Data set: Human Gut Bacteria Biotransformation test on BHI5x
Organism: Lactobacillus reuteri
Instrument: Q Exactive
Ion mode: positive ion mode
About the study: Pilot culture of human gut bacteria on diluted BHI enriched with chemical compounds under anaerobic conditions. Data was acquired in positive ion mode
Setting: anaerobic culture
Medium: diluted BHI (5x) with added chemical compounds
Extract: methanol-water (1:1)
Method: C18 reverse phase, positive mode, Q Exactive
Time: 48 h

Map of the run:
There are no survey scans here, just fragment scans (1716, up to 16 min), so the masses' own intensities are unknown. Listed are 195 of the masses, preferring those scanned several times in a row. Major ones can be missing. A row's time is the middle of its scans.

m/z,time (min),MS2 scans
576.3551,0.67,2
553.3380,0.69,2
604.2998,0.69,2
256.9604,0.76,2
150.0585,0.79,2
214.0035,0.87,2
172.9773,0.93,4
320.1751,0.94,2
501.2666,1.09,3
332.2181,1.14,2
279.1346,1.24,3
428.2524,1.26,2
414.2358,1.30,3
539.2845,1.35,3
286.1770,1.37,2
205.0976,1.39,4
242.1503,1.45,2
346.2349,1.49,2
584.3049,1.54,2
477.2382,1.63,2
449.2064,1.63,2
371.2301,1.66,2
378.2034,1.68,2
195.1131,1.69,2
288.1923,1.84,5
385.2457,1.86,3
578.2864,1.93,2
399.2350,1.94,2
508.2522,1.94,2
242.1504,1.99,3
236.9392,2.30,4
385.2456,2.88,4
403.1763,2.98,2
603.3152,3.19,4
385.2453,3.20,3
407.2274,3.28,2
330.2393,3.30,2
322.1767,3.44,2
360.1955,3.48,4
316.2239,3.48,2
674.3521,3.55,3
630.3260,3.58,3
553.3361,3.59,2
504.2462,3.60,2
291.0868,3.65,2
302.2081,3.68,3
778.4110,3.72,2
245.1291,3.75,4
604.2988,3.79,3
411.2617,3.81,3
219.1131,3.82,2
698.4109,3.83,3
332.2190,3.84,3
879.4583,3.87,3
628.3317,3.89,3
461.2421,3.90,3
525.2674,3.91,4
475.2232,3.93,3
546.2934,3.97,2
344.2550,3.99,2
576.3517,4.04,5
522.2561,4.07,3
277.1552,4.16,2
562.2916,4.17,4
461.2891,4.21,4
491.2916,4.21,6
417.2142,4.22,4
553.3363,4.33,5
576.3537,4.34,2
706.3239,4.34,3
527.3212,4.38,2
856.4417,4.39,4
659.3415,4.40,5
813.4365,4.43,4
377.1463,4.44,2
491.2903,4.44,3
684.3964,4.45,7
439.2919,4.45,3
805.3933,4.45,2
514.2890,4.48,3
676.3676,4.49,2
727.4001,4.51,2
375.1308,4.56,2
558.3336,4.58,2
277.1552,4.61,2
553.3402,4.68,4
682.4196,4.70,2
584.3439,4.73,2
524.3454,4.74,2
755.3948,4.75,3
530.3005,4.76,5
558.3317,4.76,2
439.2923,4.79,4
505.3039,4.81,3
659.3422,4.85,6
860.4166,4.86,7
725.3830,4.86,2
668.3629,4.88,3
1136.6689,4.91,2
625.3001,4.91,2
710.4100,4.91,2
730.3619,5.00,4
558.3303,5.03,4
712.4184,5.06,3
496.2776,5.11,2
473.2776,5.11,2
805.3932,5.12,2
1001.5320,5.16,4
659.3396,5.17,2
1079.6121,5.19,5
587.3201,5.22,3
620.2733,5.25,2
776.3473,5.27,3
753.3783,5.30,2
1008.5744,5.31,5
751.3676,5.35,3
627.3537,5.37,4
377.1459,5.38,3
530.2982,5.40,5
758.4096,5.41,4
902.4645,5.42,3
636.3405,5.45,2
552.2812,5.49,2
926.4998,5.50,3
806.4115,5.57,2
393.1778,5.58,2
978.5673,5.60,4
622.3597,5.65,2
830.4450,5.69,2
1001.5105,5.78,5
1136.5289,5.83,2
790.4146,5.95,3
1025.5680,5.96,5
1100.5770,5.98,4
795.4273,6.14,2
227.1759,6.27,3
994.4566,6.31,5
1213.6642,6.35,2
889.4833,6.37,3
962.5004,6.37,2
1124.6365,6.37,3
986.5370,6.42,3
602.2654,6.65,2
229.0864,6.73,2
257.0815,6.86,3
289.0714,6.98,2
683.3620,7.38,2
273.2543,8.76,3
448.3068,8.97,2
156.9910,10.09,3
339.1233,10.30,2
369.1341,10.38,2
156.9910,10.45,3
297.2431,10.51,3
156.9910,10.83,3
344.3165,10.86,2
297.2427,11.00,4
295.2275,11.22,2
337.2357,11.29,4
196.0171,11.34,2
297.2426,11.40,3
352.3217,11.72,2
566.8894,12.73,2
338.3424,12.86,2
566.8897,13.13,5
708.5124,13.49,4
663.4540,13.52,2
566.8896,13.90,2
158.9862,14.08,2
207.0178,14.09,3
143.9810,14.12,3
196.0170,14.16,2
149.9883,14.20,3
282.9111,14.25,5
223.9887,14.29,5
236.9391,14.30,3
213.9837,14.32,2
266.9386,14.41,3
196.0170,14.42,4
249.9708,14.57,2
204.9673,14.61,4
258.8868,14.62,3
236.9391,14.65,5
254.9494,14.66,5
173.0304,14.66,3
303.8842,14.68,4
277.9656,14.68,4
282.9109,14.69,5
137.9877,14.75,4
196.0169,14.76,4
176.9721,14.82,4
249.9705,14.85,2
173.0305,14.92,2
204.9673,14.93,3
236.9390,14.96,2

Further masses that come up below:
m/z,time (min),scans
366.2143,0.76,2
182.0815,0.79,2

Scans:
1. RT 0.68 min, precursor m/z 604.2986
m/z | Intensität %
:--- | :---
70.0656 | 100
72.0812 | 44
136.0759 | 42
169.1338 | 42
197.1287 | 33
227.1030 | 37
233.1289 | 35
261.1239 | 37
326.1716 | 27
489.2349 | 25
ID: Tentatively beta-casochemotide-1, CC(C)C(NC(=O)C1CCCN1C(=O)C(N)Cc1ccc(O)cc1)C(=O)NC(CCC(=O)O)C(=O)N1CCCC1C(=O)O or a related isomer (C29H41N5O9, [M+H]+). Class: Polypeptides.
Possible structures for C29H41N5O9 [M+H]+ (probability): beta-casochemotide-1, CC(C)C(NC(=O)C1CCCN1C(=O)C(N)Cc1ccc(O)cc1)C(=O)NC(CCC(=O)O)C(=O)N1CCCC1C(=O)O, p=0.45 | none of these, p=0.55
Fragment ions: 489.2349 = C24H33N4O7+ | 326.1716 = C15H24N3O5+ | 261.1239 = C14H17N2O3+ | 233.1289 = C13H17N2O2+ | 227.1030 = C10H15N2O4+ | 197.1287 = C10H17N2O2+ | 169.1338 = C9H17N2O+ | 136.0759 = C8H10NO+ | 72.0812 = C4H10N+ | 70.0656 = C4H8N+

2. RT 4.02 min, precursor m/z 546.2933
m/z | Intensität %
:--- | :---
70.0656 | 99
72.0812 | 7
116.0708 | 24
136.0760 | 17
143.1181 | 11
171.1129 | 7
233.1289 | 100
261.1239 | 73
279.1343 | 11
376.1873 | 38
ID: Tentatively CC(N)C(=O)NC(C(=O)N1CCCC1C(=O)NC(Cc1ccc(O)cc1)C(=O)N1CCCC1C(=O)O)C(C)C or a related isomer (C27H39N5O7, [M+H]+). Class: Polypeptides.
Fragment ions: 376.1873 = C19H26N3O5+ | 279.1343 = C14H19N2O4+ | 261.1239 = C14H17N2O3+ | 233.1289 = C13H17N2O2+ | 171.1129 = C8H15N2O2+ | 143.1181 = C7H15N2O+ | 136.0760 = C8H10NO+ | 116.0708 = C5H10NO2+ | 72.0812 = C4H10N+ | 70.0656 = C4H8N+

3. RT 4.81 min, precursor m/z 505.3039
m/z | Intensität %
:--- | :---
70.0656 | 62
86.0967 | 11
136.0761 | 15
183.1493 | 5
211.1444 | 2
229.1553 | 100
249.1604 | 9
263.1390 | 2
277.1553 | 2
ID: Tentatively CCC(C)C(NC(=O)C1CCCN1C(=O)C(NC(=O)C(N)Cc1ccc(O)cc1)C(C)CC)C(=O)O or a related isomer (C26H40N4O6, [M+H]+).
Fragment ions: 249.1604 = C14H21N2O2+ | 229.1553 = C11H21N2O3+ | 183.1493 = C10H19N2O+ | 136.0761 = C8H10NO+ | 86.0967 = C5H12N+ | 70.0656 = C4H8N+

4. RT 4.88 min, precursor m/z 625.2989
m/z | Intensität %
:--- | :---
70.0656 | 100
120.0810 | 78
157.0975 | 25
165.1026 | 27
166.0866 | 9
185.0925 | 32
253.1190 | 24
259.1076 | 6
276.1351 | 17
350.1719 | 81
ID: Tentatively NC(=O)CCC(NC(=O)C(N)Cc1ccccc1)C(=O)N1CCCC1C(=O)NC(CO)C(=O)NC(Cc1ccccc1)C(=O)O or a related isomer (C31H40N6O8, [M+H]+). Class: Carboxylic acids and derivatives.
Fragment ions: 350.1719 = C17H24N3O5+ | 276.1351 = C14H18N3O3+ | 259.1076 = C14H15N2O3+ | 253.1190 = C12H17N2O4+ | 185.0925 = C8H13N2O3+ | 166.0866 = C9H12NO2+ | 165.1026 = C9H13N2O+ | 157.0975 = C7H13N2O2+ | 120.0810 = C8H10N+ | 70.0656 = C4H8N+

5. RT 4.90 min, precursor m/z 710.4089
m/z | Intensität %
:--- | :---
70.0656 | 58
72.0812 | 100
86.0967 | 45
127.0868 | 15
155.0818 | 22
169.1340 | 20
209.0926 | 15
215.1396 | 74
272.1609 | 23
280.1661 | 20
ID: Likely CC(C)CC(NC(=O)C(NC(=O)C1CCCN1C(=O)C(N)CCC(=O)O)C(C)C)C(=O)NCC(=O)N1CCCC1C(=O)NC(C(=O)O)C(C)C or a close isomer (C33H55N7O10, [M+H]+).
Fragment ions: 280.1661 = C14H22N3O3+ | 272.1609 = C12H22N3O4+ | 215.1396 = C10H19N2O3+ | 209.0926 = C10H13N2O3+ | 169.1340 = C9H17N2O+ | 155.0818 = C7H11N2O2+ | 127.0868 = C6H11N2O+ | 86.0967 = C5H12N+ | 72.0812 = C4H10N+ | 70.0656 = C4H8N+

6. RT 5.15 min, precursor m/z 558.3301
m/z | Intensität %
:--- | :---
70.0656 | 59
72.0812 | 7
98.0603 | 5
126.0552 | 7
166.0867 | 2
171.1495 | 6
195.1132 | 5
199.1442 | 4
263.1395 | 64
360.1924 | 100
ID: Likely CC(C)C(N)C(=O)NC(C(=O)N1CCCC1C(=O)N1CCCC1C(=O)NC(Cc1ccccc1)C(=O)O)C(C)C or a close isomer (C29H43N5O6, [M+H]+). Class: Polypeptides.
Fragment ions: 360.1924 = C19H26N3O4+ | 263.1395 = C14H19N2O3+ | 195.1132 = C10H15N2O2+ | 171.1495 = C9H19N2O+ | 126.0552 = C6H8NO2+ | 98.0603 = C5H8NO+ | 72.0812 = C4H10N+ | 70.0656 = C4H8N+

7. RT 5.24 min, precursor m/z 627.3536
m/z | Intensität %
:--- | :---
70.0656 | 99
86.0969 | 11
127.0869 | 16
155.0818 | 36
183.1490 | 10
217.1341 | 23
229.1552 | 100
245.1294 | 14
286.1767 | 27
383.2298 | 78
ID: Likely Isoleucine, L-prolyl-phenylalanyl-prolylglycyl-prolyl-, CCC(C)C(NC(=O)C1CCCN1C(=O)CNC(=O)C1CCCN1C(=O)C(Cc1ccccc1)NC(=O)C1CCCN1)C(=O)O or a close isomer (C32H46N6O7, [M+H]+). Class: Polypeptides.
Fragment ions: 383.2298 = C18H31N4O5+ | 286.1767 = C13H24N3O4+ | 245.1294 = C14H17N2O2+ | 229.1552 = C11H21N2O3+ | 217.1341 = C13H17N2O+ | 183.1490 = C10H19N2O+ | 155.0818 = C7H11N2O2+ | 127.0869 = C6H11N2O+ | 86.0969 = C5H12N+ | 70.0656 = C4H8N+

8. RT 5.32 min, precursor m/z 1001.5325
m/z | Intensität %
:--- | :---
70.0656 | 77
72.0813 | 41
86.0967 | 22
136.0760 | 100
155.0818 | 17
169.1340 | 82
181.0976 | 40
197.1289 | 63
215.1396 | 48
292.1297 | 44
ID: Likely CC(C)CC(NC(=O)C(NC(=O)C1CCCN1C(=O)C(CCC(=O)O)NC(=O)C(CCC(N)=O)NC(=O)C(N)Cc1ccc(O)cc1)C(C)C)C(=O)NCC(=O)N1CCCC1C(=O)NC(C(=O)O)C(C)C or a close isomer (C47H72N10O14, [M+H]+). Class: Carboxylic acids and derivatives.
Fragment ions: 292.1297 = C14H18N3O4+ | 215.1396 = C10H19N2O3+ | 197.1289 = C10H17N2O2+ | 181.0976 = C9H13N2O2+ | 169.1340 = C9H17N2O+ | 155.0818 = C7H11N2O2+ | 136.0760 = C8H10NO+ | 86.0967 = C5H12N+ | 72.0813 = C4H10N+ | 70.0656 = C4H8N+

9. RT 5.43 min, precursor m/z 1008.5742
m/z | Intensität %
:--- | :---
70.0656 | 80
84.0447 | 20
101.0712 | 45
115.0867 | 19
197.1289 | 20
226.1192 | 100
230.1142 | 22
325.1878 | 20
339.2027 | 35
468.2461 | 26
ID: Tentatively CCC(C)C(NC(=O)C(CCC(=O)O)NC(=O)C(CC(C)C)NC(=O)C(CCC(N)=O)NC(=O)C1CCCN1C(=O)C(N)C(C)C)C(=O)NC(C(=O)N1CCCC1C(=O)NC(CC(N)=O)C(=O)O)C(C)C or a related isomer (C46H77N11O14, [M+H]+).
Possible structures for C46H77N11O14 [M+H]+ (probability): CCC(C)C(NC(=O)C(CCC(=O)O)NC(=O)C(CC(C)C)NC(=O)C(CCC(N)=O)NC(=O)C1CCCN1C(=O)C(N)C(C)C)C(=O)NC(C(=O)N1CCCC1C(=O)NC(CC(N)=O)C(=O)O)C(C)C, p=0.24 | none of these, p=0.76
Fragment ions: 325.1878 = C15H25N4O4+ | 230.1142 = C9H16N3O4+ | 226.1192 = C10H16N3O3+ | 197.1289 = C10H17N2O2+ | 115.0867 = C5H11N2O+ | 101.0712 = C4H9N2O+ | 84.0447 = C4H6NO+ | 70.0656 = C4H8N+

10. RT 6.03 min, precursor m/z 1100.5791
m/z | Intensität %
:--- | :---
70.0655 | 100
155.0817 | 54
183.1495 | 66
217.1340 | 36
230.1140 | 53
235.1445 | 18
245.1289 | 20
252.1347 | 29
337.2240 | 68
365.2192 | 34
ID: Tentatively CCC(C)C(NC(=O)C1CCCN1C(=O)CNC(=O)C1CCCN1C(=O)C(Cc1ccccc1)NC(=O)C1CCCN1C(=O)C(Cc1ccc(O)cc1)NC(=O)C(N)C(C)C)C(=O)N1CCCC1C(=O)NC(CC(N)=O)C(=O)O or a related isomer (C55H77N11O13, [M+H]+). Class: Carboxylic acids and derivatives.
Fragment ions: 337.2240 = C17H29N4O3+ | 252.1347 = C12H18N3O3+ | 245.1289 = C14H17N2O2+ | 235.1445 = C13H19N2O2+ | 230.1140 = C9H16N3O4+ | 217.1340 = C13H17N2O+ | 183.1495 = C10H19N2O+ | 155.0817 = C7H11N2O2+ | 70.0655 = C4H8N+

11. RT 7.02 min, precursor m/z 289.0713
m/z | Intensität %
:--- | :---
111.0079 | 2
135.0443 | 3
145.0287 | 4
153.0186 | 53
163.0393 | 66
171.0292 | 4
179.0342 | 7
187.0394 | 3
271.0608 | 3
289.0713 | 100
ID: Likely Eriodictyol, O=C1CC(c2ccc(O)c(O)c2)Oc2cc(O)cc(O)c21 or a close isomer (C15H12O6, [M+H]+). Class: Linear 1,3-diarylpropanoids.
Possible structures for C15H12O6 [M+H]+ (probability): Eriodictyol, O=C1CC(c2ccc(O)c(O)c2)Oc2cc(O)cc(O)c21, p=0.47 | 2',3,4,4',6'-pentahydroxychalcone, O=C(C=Cc1ccc(O)c(O)c1)c1c(O)cc(O)cc1O, p=0.22 | none of these, p=0.31
Fragment ions: 289.0713 = C15H13O6+ (precursor) | 271.0608 = C15H11O5+ loss of H2O | 187.0394 = C11H7O3+ | 179.0342 = C9H7O4+ | 171.0292 = C7H7O5+ | 163.0393 = C9H7O3+ | 153.0186 = C7H5O4+ | 145.0287 = C9H5O2+

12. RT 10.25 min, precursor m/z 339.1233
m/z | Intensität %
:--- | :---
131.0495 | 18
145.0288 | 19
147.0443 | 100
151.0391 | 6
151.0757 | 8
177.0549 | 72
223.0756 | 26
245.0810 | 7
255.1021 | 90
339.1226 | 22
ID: Putatively Demethoxycurcumin (C20H18O5, [M+H]+): COc1cc(C=CC(=O)CC(=O)C=Cc2ccc(O)cc2)ccc1O Isomers are not excluded. Class: Phenylpropanoids and polyketides > Diarylheptanoids.
Fragment ions: 339.1226 = C20H19O5+ (precursor) | 255.1021 = C16H15O3+ loss of C4H4O2 | 223.0756 = C15H11O2+ | 177.0549 = C10H9O3+ feruloyl acylium | 151.0757 = C9H11O2+ | 151.0391 = C8H7O3+ | 147.0443 = C9H7O2+ coumaroyl acylium | 145.0288 = C9H5O2+ | 131.0495 = C9H7O+

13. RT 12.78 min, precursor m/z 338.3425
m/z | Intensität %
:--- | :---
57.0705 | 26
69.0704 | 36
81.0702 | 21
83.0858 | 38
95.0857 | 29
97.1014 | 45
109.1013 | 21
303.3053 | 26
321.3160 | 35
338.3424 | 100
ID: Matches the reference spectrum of FA 22:1 amide: C22H43NO, ion [M+H]+. The chain is known only by its carbons and double bonds. (fatty acid amide).
Fragment ions: 338.3424 = C22H44NO+ (precursor) | 321.3160 = C22H41O+ loss of NH3 | 303.3053 = C22H39+ loss of H2O + NH3 | 109.1013 = C8H13+ | 97.1014 = C7H13+ | 95.0857 = C7H11+ | 83.0858 = C6H11+ | 81.0702 = C6H9+ | 69.0704 = C5H9+ | 57.0705 = C4H9+

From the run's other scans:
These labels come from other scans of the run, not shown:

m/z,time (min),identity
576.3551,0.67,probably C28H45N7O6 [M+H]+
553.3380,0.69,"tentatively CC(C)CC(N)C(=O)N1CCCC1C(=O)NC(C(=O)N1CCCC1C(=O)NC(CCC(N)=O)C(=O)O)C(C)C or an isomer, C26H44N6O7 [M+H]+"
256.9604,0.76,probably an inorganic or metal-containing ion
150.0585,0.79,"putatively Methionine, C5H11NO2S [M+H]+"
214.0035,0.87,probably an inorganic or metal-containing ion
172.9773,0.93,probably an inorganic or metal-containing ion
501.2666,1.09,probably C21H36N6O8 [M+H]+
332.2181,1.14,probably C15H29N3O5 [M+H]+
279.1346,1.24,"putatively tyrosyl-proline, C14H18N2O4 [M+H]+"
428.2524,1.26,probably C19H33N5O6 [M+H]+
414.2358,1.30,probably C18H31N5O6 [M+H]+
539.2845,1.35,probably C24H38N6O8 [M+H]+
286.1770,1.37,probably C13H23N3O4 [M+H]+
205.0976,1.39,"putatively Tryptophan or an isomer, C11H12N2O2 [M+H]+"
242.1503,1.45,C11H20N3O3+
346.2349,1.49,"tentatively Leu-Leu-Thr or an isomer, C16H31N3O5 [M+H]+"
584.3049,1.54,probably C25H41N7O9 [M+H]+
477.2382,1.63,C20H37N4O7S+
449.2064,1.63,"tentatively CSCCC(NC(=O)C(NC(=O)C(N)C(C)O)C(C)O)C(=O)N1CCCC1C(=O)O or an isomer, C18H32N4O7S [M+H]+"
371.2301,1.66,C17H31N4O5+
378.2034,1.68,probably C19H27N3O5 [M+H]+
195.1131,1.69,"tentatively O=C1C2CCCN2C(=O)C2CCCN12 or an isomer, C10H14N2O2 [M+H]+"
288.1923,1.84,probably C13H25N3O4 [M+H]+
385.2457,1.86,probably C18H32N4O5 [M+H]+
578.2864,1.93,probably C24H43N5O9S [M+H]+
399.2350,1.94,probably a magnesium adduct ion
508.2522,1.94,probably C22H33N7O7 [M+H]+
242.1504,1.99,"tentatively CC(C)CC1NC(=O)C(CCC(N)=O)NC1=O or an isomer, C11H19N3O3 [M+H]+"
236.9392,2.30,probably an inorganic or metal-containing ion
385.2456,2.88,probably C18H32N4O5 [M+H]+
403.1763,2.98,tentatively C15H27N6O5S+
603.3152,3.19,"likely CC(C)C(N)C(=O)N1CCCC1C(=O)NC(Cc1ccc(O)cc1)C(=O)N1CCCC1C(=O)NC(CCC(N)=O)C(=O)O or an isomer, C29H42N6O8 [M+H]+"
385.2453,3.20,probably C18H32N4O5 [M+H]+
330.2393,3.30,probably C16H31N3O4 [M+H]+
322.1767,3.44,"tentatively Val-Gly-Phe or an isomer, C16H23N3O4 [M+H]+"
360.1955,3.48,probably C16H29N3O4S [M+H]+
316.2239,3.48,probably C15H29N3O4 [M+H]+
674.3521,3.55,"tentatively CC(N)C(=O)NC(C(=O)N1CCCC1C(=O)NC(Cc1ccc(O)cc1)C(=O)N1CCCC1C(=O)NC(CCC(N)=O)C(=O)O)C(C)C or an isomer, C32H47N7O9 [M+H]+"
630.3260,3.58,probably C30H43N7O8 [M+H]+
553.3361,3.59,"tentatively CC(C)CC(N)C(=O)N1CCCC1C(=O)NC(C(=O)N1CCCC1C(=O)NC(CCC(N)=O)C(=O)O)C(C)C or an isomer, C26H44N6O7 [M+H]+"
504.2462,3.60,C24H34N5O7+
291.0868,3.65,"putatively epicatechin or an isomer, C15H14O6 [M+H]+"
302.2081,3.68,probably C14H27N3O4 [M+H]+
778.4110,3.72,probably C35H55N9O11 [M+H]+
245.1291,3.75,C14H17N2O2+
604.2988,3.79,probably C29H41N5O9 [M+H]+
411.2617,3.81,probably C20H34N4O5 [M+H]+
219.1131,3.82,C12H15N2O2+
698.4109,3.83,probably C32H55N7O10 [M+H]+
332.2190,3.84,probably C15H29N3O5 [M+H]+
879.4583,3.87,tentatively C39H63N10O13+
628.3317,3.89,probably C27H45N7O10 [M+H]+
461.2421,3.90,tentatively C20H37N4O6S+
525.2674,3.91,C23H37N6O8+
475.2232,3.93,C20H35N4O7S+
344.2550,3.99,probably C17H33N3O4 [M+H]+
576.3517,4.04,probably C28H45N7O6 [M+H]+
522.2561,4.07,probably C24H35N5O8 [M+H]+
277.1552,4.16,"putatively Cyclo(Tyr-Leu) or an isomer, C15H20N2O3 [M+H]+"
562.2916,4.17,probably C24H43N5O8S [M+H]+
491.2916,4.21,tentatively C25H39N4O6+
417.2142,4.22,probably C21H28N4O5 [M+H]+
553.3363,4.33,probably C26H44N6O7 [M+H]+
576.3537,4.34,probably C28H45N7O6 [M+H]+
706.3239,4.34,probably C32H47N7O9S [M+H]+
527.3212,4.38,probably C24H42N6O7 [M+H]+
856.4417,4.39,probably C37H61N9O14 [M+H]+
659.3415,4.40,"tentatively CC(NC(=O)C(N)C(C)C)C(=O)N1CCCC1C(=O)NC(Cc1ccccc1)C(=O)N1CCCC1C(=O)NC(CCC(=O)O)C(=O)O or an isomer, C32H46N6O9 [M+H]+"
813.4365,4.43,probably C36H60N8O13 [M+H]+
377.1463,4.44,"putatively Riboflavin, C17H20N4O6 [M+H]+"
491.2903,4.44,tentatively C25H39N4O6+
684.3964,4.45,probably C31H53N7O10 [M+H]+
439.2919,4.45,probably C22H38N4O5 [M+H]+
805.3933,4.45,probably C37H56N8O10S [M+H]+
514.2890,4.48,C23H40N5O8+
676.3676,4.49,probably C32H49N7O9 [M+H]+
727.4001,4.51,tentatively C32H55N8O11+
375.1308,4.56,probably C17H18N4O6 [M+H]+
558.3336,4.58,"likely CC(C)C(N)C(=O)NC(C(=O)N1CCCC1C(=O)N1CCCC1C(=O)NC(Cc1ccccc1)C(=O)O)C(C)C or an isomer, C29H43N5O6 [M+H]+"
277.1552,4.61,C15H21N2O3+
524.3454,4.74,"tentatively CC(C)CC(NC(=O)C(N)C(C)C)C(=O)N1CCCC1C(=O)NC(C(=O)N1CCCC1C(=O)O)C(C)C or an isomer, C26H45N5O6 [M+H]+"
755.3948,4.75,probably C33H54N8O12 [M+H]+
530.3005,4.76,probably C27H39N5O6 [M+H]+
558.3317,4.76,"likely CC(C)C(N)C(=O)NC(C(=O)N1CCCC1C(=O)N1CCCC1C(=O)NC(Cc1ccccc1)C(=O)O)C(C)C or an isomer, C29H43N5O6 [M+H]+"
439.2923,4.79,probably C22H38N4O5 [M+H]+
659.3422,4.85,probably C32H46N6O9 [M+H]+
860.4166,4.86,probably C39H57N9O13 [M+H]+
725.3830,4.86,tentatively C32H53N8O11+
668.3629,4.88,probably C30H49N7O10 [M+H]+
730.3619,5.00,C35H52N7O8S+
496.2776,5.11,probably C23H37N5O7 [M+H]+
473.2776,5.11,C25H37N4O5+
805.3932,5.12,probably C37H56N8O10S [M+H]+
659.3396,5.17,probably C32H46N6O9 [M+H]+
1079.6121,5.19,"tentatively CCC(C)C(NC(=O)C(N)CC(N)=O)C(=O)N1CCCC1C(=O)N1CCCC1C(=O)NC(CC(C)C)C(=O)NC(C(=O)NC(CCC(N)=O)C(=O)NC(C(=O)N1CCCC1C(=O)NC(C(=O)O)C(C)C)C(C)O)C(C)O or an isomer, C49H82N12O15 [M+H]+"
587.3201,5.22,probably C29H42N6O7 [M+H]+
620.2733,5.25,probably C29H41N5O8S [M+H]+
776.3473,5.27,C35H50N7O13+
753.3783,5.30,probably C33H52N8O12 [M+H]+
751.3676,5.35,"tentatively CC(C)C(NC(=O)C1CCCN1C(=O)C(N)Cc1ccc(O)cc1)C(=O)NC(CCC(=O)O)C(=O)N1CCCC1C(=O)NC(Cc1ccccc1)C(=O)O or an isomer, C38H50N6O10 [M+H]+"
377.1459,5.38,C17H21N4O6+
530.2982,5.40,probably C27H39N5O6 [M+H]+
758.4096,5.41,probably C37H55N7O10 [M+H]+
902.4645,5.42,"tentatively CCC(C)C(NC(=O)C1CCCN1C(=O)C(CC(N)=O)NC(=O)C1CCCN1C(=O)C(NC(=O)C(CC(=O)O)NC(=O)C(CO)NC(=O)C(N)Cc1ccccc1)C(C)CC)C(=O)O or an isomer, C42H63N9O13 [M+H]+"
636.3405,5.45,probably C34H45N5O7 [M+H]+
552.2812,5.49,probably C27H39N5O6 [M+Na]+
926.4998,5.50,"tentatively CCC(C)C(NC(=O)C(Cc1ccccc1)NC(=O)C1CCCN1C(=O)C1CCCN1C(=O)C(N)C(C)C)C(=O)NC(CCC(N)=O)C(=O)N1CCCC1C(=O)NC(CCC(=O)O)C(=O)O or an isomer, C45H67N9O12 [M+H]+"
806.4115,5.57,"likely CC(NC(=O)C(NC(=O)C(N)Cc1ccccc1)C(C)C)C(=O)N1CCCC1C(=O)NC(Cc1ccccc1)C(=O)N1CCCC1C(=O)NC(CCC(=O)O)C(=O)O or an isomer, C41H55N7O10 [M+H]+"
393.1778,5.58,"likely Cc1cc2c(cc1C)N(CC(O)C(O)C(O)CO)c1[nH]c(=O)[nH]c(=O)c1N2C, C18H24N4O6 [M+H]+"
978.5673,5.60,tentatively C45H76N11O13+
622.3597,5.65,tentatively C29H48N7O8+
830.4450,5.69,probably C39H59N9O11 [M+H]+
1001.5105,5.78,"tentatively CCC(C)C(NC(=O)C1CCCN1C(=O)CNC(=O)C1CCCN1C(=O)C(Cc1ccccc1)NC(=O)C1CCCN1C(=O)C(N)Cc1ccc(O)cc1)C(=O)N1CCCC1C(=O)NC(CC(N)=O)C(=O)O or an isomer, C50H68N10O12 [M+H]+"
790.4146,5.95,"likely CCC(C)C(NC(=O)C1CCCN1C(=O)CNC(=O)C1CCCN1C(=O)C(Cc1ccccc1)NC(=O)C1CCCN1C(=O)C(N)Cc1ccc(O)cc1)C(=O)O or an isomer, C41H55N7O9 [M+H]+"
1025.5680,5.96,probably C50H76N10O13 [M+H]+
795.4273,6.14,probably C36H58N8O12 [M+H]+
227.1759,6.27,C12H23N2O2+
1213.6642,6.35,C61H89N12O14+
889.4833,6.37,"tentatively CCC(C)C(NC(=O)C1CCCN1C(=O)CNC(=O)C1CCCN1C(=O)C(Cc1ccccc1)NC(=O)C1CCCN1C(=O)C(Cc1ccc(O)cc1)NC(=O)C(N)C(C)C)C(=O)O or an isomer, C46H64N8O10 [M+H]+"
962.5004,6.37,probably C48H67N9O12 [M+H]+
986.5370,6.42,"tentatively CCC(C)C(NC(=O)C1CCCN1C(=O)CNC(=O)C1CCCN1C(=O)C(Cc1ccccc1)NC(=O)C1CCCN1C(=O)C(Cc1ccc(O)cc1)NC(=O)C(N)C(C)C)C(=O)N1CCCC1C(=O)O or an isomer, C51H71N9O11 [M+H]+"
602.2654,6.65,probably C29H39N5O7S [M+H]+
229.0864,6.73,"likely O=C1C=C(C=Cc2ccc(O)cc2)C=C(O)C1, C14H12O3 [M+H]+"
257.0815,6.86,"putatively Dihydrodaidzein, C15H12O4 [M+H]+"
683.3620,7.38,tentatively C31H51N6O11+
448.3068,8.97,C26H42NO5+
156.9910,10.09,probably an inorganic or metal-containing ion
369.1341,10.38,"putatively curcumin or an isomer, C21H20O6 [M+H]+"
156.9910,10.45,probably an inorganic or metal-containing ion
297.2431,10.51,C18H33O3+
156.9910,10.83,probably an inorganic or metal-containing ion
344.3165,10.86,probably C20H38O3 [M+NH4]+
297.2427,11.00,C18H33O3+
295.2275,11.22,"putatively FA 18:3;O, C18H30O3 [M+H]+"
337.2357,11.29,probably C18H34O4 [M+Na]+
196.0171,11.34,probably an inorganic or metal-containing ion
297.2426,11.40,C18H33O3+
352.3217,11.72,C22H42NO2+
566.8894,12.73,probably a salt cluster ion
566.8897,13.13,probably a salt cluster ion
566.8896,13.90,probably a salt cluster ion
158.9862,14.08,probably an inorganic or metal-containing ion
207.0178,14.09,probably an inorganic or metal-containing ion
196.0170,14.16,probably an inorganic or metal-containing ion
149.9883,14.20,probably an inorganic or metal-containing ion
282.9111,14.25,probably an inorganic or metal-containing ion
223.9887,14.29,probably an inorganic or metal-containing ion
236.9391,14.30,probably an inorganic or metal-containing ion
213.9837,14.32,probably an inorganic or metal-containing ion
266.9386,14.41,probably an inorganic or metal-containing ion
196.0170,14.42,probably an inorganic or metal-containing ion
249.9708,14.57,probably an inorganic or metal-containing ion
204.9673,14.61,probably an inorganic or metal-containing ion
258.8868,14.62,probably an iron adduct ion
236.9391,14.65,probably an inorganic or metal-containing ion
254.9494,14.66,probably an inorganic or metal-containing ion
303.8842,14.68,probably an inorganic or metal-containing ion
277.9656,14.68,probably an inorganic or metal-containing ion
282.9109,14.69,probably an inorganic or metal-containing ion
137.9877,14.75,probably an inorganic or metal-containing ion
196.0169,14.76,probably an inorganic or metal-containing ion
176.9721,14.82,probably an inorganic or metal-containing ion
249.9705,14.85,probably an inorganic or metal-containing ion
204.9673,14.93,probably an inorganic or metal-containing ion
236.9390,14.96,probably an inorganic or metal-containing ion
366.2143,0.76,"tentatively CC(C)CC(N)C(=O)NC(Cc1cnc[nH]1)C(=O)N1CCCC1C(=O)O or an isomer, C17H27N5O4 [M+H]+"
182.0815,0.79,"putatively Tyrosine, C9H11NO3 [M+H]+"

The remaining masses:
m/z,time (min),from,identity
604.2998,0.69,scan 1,"tentatively beta-casochemotide-1 or an isomer, C29H41N5O9 [M+H]+"
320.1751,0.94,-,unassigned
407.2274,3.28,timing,probably [M+Na]+ of the molecule that gives 385.2453 (C18H32N4O5)
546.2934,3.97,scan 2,"tentatively CC(N)C(=O)NC(C(=O)N1CCCC1C(=O)NC(Cc1ccc(O)cc1)C(=O)N1CCCC1C(=O)O)C(C)C or an isomer, C27H39N5O7 [M+H]+"
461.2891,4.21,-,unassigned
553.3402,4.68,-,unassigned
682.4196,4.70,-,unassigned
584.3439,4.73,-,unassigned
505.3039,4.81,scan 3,"tentatively CCC(C)C(NC(=O)C1CCCN1C(=O)C(NC(=O)C(N)Cc1ccc(O)cc1)C(C)CC)C(=O)O or an isomer, C26H40N4O6 [M+H]+"
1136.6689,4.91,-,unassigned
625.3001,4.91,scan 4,"tentatively NC(=O)CCC(NC(=O)C(N)Cc1ccccc1)C(=O)N1CCCC1C(=O)NC(CO)C(=O)NC(Cc1ccccc1)C(=O)O or an isomer, C31H40N6O8 [M+H]+"
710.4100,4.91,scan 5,"likely CC(C)CC(NC(=O)C(NC(=O)C1CCCN1C(=O)C(N)CCC(=O)O)C(C)C)C(=O)NCC(=O)N1CCCC1C(=O)NC(C(=O)O)C(C)C or an isomer, C33H55N7O10 [M+H]+"
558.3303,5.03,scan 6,"likely CC(C)C(N)C(=O)NC(C(=O)N1CCCC1C(=O)N1CCCC1C(=O)NC(Cc1ccccc1)C(=O)O)C(C)C or an isomer, C29H43N5O6 [M+H]+"
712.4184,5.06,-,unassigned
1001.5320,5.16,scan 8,"likely CC(C)CC(NC(=O)C(NC(=O)C1CCCN1C(=O)C(CCC(=O)O)NC(=O)C(CCC(N)=O)NC(=O)C(N)Cc1ccc(O)cc1)C(C)C)C(=O)NCC(=O)N1CCCC1C(=O)NC(C(=O)O)C(C)C or an isomer, C47H72N10O14 [M+H]+"
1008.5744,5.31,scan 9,"tentatively CCC(C)C(NC(=O)C(CCC(=O)O)NC(=O)C(CC(C)C)NC(=O)C(CCC(N)=O)NC(=O)C1CCCN1C(=O)C(N)C(C)C)C(=O)NC(C(=O)N1CCCC1C(=O)NC(CC(N)=O)C(=O)O)C(C)C or an isomer, C46H77N11O14 [M+H]+"
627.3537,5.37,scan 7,"likely Isoleucine, L-prolyl-phenylalanyl-prolylglycyl-prolyl- or an isomer, C32H46N6O7 [M+H]+"
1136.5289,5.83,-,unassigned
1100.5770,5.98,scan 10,"tentatively CCC(C)C(NC(=O)C1CCCN1C(=O)CNC(=O)C1CCCN1C(=O)C(Cc1ccccc1)NC(=O)C1CCCN1C(=O)C(Cc1ccc(O)cc1)NC(=O)C(N)C(C)C)C(=O)N1CCCC1C(=O)NC(CC(N)=O)C(=O)O or an isomer, C55H77N11O13 [M+H]+"
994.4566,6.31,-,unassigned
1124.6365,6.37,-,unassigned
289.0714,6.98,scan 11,"likely Eriodictyol or an isomer, C15H12O6 [M+H]+"
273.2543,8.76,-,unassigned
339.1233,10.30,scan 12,"putatively Demethoxycurcumin, C20H18O5 [M+H]+"
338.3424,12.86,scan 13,"putatively FA 22:1 amide, C22H43NO [M+H]+, usually a lab contaminant"
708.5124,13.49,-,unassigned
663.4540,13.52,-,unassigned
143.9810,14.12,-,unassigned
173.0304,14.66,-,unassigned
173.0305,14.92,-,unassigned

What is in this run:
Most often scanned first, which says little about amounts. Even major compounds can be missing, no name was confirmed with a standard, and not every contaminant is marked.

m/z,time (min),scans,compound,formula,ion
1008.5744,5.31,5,tentatively CCC(C)C(NC(=O)C(CCC(=O)O)NC(=O)C(CC(C)C)NC(=O)C(CCC(N)=O)NC(=O)C1CCCN1C(=O)C(N)C(C)C)C(=O)NC(C(=O)N1CCCC1C(=O)NC(CC(N)=O)C(=O)O)C(C)C or an isomer,C46H77N11O14,[M+H]+
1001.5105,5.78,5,tentatively CCC(C)C(NC(=O)C1CCCN1C(=O)CNC(=O)C1CCCN1C(=O)C(Cc1ccccc1)NC(=O)C1CCCN1C(=O)C(N)Cc1ccc(O)cc1)C(=O)N1CCCC1C(=O)NC(CC(N)=O)C(=O)O or an isomer,C50H68N10O12,[M+H]+
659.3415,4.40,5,tentatively CC(NC(=O)C(N)C(C)C)C(=O)N1CCCC1C(=O)NC(Cc1ccccc1)C(=O)N1CCCC1C(=O)NC(CCC(=O)O)C(=O)O or an isomer,C32H46N6O9,[M+H]+
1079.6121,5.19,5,tentatively CCC(C)C(NC(=O)C(N)CC(N)=O)C(=O)N1CCCC1C(=O)N1CCCC1C(=O)NC(CC(C)C)C(=O)NC(C(=O)NC(CCC(N)=O)C(=O)NC(C(=O)N1CCCC1C(=O)NC(C(=O)O)C(C)C)C(C)O)C(C)O or an isomer,C49H82N12O15,[M+H]+
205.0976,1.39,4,putatively Tryptophan or an isomer,C11H12N2O2,[M+H]+
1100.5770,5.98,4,tentatively CCC(C)C(NC(=O)C1CCCN1C(=O)CNC(=O)C1CCCN1C(=O)C(Cc1ccccc1)NC(=O)C1CCCN1C(=O)C(Cc1ccc(O)cc1)NC(=O)C(N)C(C)C)C(=O)N1CCCC1C(=O)NC(CC(N)=O)C(=O)O or an isomer,C55H77N11O13,[M+H]+
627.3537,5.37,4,"likely Isoleucine, L-prolyl-phenylalanyl-prolylglycyl-prolyl- or an isomer",C32H46N6O7,[M+H]+
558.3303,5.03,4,likely CC(C)C(N)C(=O)NC(C(=O)N1CCCC1C(=O)N1CCCC1C(=O)NC(Cc1ccccc1)C(=O)O)C(C)C or an isomer,C29H43N5O6,[M+H]+
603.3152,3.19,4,likely CC(C)C(N)C(=O)N1CCCC1C(=O)NC(Cc1ccc(O)cc1)C(=O)N1CCCC1C(=O)NC(CCC(N)=O)C(=O)O or an isomer,C29H42N6O8,[M+H]+
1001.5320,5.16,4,likely CC(C)CC(NC(=O)C(NC(=O)C1CCCN1C(=O)C(CCC(=O)O)NC(=O)C(CCC(N)=O)NC(=O)C(N)Cc1ccc(O)cc1)C(C)C)C(=O)NCC(=O)N1CCCC1C(=O)NC(C(=O)O)C(C)C or an isomer,C47H72N10O14,[M+H]+
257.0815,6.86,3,putatively Dihydrodaidzein,C15H12O4,[M+H]+
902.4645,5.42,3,tentatively CCC(C)C(NC(=O)C1CCCN1C(=O)C(CC(N)=O)NC(=O)C1CCCN1C(=O)C(NC(=O)C(CC(=O)O)NC(=O)C(CO)NC(=O)C(N)Cc1ccccc1)C(C)CC)C(=O)O or an isomer,C42H63N9O13,[M+H]+
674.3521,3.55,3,tentatively CC(N)C(=O)NC(C(=O)N1CCCC1C(=O)NC(Cc1ccc(O)cc1)C(=O)N1CCCC1C(=O)NC(CCC(N)=O)C(=O)O)C(C)C or an isomer,C32H47N7O9,[M+H]+
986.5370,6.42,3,tentatively CCC(C)C(NC(=O)C1CCCN1C(=O)CNC(=O)C1CCCN1C(=O)C(Cc1ccccc1)NC(=O)C1CCCN1C(=O)C(Cc1ccc(O)cc1)NC(=O)C(N)C(C)C)C(=O)N1CCCC1C(=O)O or an isomer,C51H71N9O11,[M+H]+
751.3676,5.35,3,tentatively CC(C)C(NC(=O)C1CCCN1C(=O)C(N)Cc1ccc(O)cc1)C(=O)NC(CCC(=O)O)C(=O)N1CCCC1C(=O)NC(Cc1ccccc1)C(=O)O or an isomer,C38H50N6O10,[M+H]+
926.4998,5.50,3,tentatively CCC(C)C(NC(=O)C(Cc1ccccc1)NC(=O)C1CCCN1C(=O)C1CCCN1C(=O)C(N)C(C)C)C(=O)NC(CCC(N)=O)C(=O)N1CCCC1C(=O)NC(CCC(=O)O)C(=O)O or an isomer,C45H67N9O12,[M+H]+
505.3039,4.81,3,tentatively CCC(C)C(NC(=O)C1CCCN1C(=O)C(NC(=O)C(N)Cc1ccc(O)cc1)C(C)CC)C(=O)O or an isomer,C26H40N4O6,[M+H]+
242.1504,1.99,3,tentatively CC(C)CC1NC(=O)C(CCC(N)=O)NC1=O or an isomer,C11H19N3O3,[M+H]+
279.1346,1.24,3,putatively tyrosyl-proline,C14H18N2O4,[M+H]+
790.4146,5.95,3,likely CCC(C)C(NC(=O)C1CCCN1C(=O)CNC(=O)C1CCCN1C(=O)C(Cc1ccccc1)NC(=O)C1CCCN1C(=O)C(N)Cc1ccc(O)cc1)C(=O)O or an isomer,C41H55N7O9,[M+H]+
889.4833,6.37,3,tentatively CCC(C)C(NC(=O)C1CCCN1C(=O)CNC(=O)C1CCCN1C(=O)C(Cc1ccccc1)NC(=O)C1CCCN1C(=O)C(Cc1ccc(O)cc1)NC(=O)C(N)C(C)C)C(=O)O or an isomer,C46H64N8O10,[M+H]+
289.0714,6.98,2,likely Eriodictyol or an isomer,C15H12O6,[M+H]+
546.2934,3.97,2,tentatively CC(N)C(=O)NC(C(=O)N1CCCC1C(=O)NC(Cc1ccc(O)cc1)C(=O)N1CCCC1C(=O)O)C(C)C or an isomer,C27H39N5O7,[M+H]+
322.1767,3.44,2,tentatively Val-Gly-Phe or an isomer,C16H23N3O4,[M+H]+
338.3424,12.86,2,"putatively FA 22:1 amide, usually a lab contaminant",C22H43NO,[M+H]+
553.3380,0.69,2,tentatively CC(C)CC(N)C(=O)N1CCCC1C(=O)NC(C(=O)N1CCCC1C(=O)NC(CCC(N)=O)C(=O)O)C(C)C or an isomer,C26H44N6O7,[M+H]+
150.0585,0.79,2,putatively Methionine,C5H11NO2S,[M+H]+
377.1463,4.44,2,putatively Riboflavin,C17H20N4O6,[M+H]+
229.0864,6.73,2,likely O=C1C=C(C=Cc2ccc(O)cc2)C=C(O)C1,C14H12O3,[M+H]+
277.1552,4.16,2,putatively Cyclo(Tyr-Leu) or an isomer,C15H20N2O3,[M+H]+
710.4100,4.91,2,likely CC(C)CC(NC(=O)C(NC(=O)C1CCCN1C(=O)C(N)CCC(=O)O)C(C)C)C(=O)NCC(=O)N1CCCC1C(=O)NC(C(=O)O)C(C)C or an isomer,C33H55N7O10,[M+H]+
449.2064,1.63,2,tentatively CSCCC(NC(=O)C(NC(=O)C(N)C(C)O)C(C)O)C(=O)N1CCCC1C(=O)O or an isomer,C18H32N4O7S,[M+H]+
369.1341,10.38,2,putatively curcumin or an isomer,C21H20O6,[M+H]+
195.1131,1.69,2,tentatively O=C1C2CCCN2C(=O)C2CCCN12 or an isomer,C10H14N2O2,[M+H]+
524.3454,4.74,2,tentatively CC(C)CC(NC(=O)C(N)C(C)C)C(=O)N1CCCC1C(=O)NC(C(=O)N1CCCC1C(=O)O)C(C)C or an isomer,C26H45N5O6,[M+H]+
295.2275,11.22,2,putatively FA 18:3;O,C18H30O3,[M+H]+
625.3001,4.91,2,tentatively NC(=O)CCC(NC(=O)C(N)Cc1ccccc1)C(=O)N1CCCC1C(=O)NC(CO)C(=O)NC(Cc1ccccc1)C(=O)O or an isomer,C31H40N6O8,[M+H]+
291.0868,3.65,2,putatively epicatechin or an isomer,C15H14O6,[M+H]+
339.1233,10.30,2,putatively Demethoxycurcumin,C20H18O5,[M+H]+
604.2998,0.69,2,tentatively beta-casochemotide-1 or an isomer,C29H41N5O9,[M+H]+
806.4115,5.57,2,likely CC(NC(=O)C(NC(=O)C(N)Cc1ccccc1)C(C)C)C(=O)N1CCCC1C(=O)NC(Cc1ccccc1)C(=O)N1CCCC1C(=O)NC(CCC(=O)O)C(=O)O or an isomer,C41H55N7O10,[M+H]+
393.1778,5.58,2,likely Cc1cc2c(cc1C)N(CC(O)C(O)C(O)CO)c1[nH]c(=O)[nH]c(=O)c1N2C,C18H24N4O6,[M+H]+
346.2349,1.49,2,tentatively Leu-Leu-Thr or an isomer,C16H31N3O5,[M+H]+
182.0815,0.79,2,putatively Tyrosine,C9H11NO3,[M+H]+
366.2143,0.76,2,tentatively CC(C)CC(N)C(=O)NC(Cc1cnc[nH]1)C(=O)N1CCCC1C(=O)O or an isomer,C17H27N5O4,[M+H]+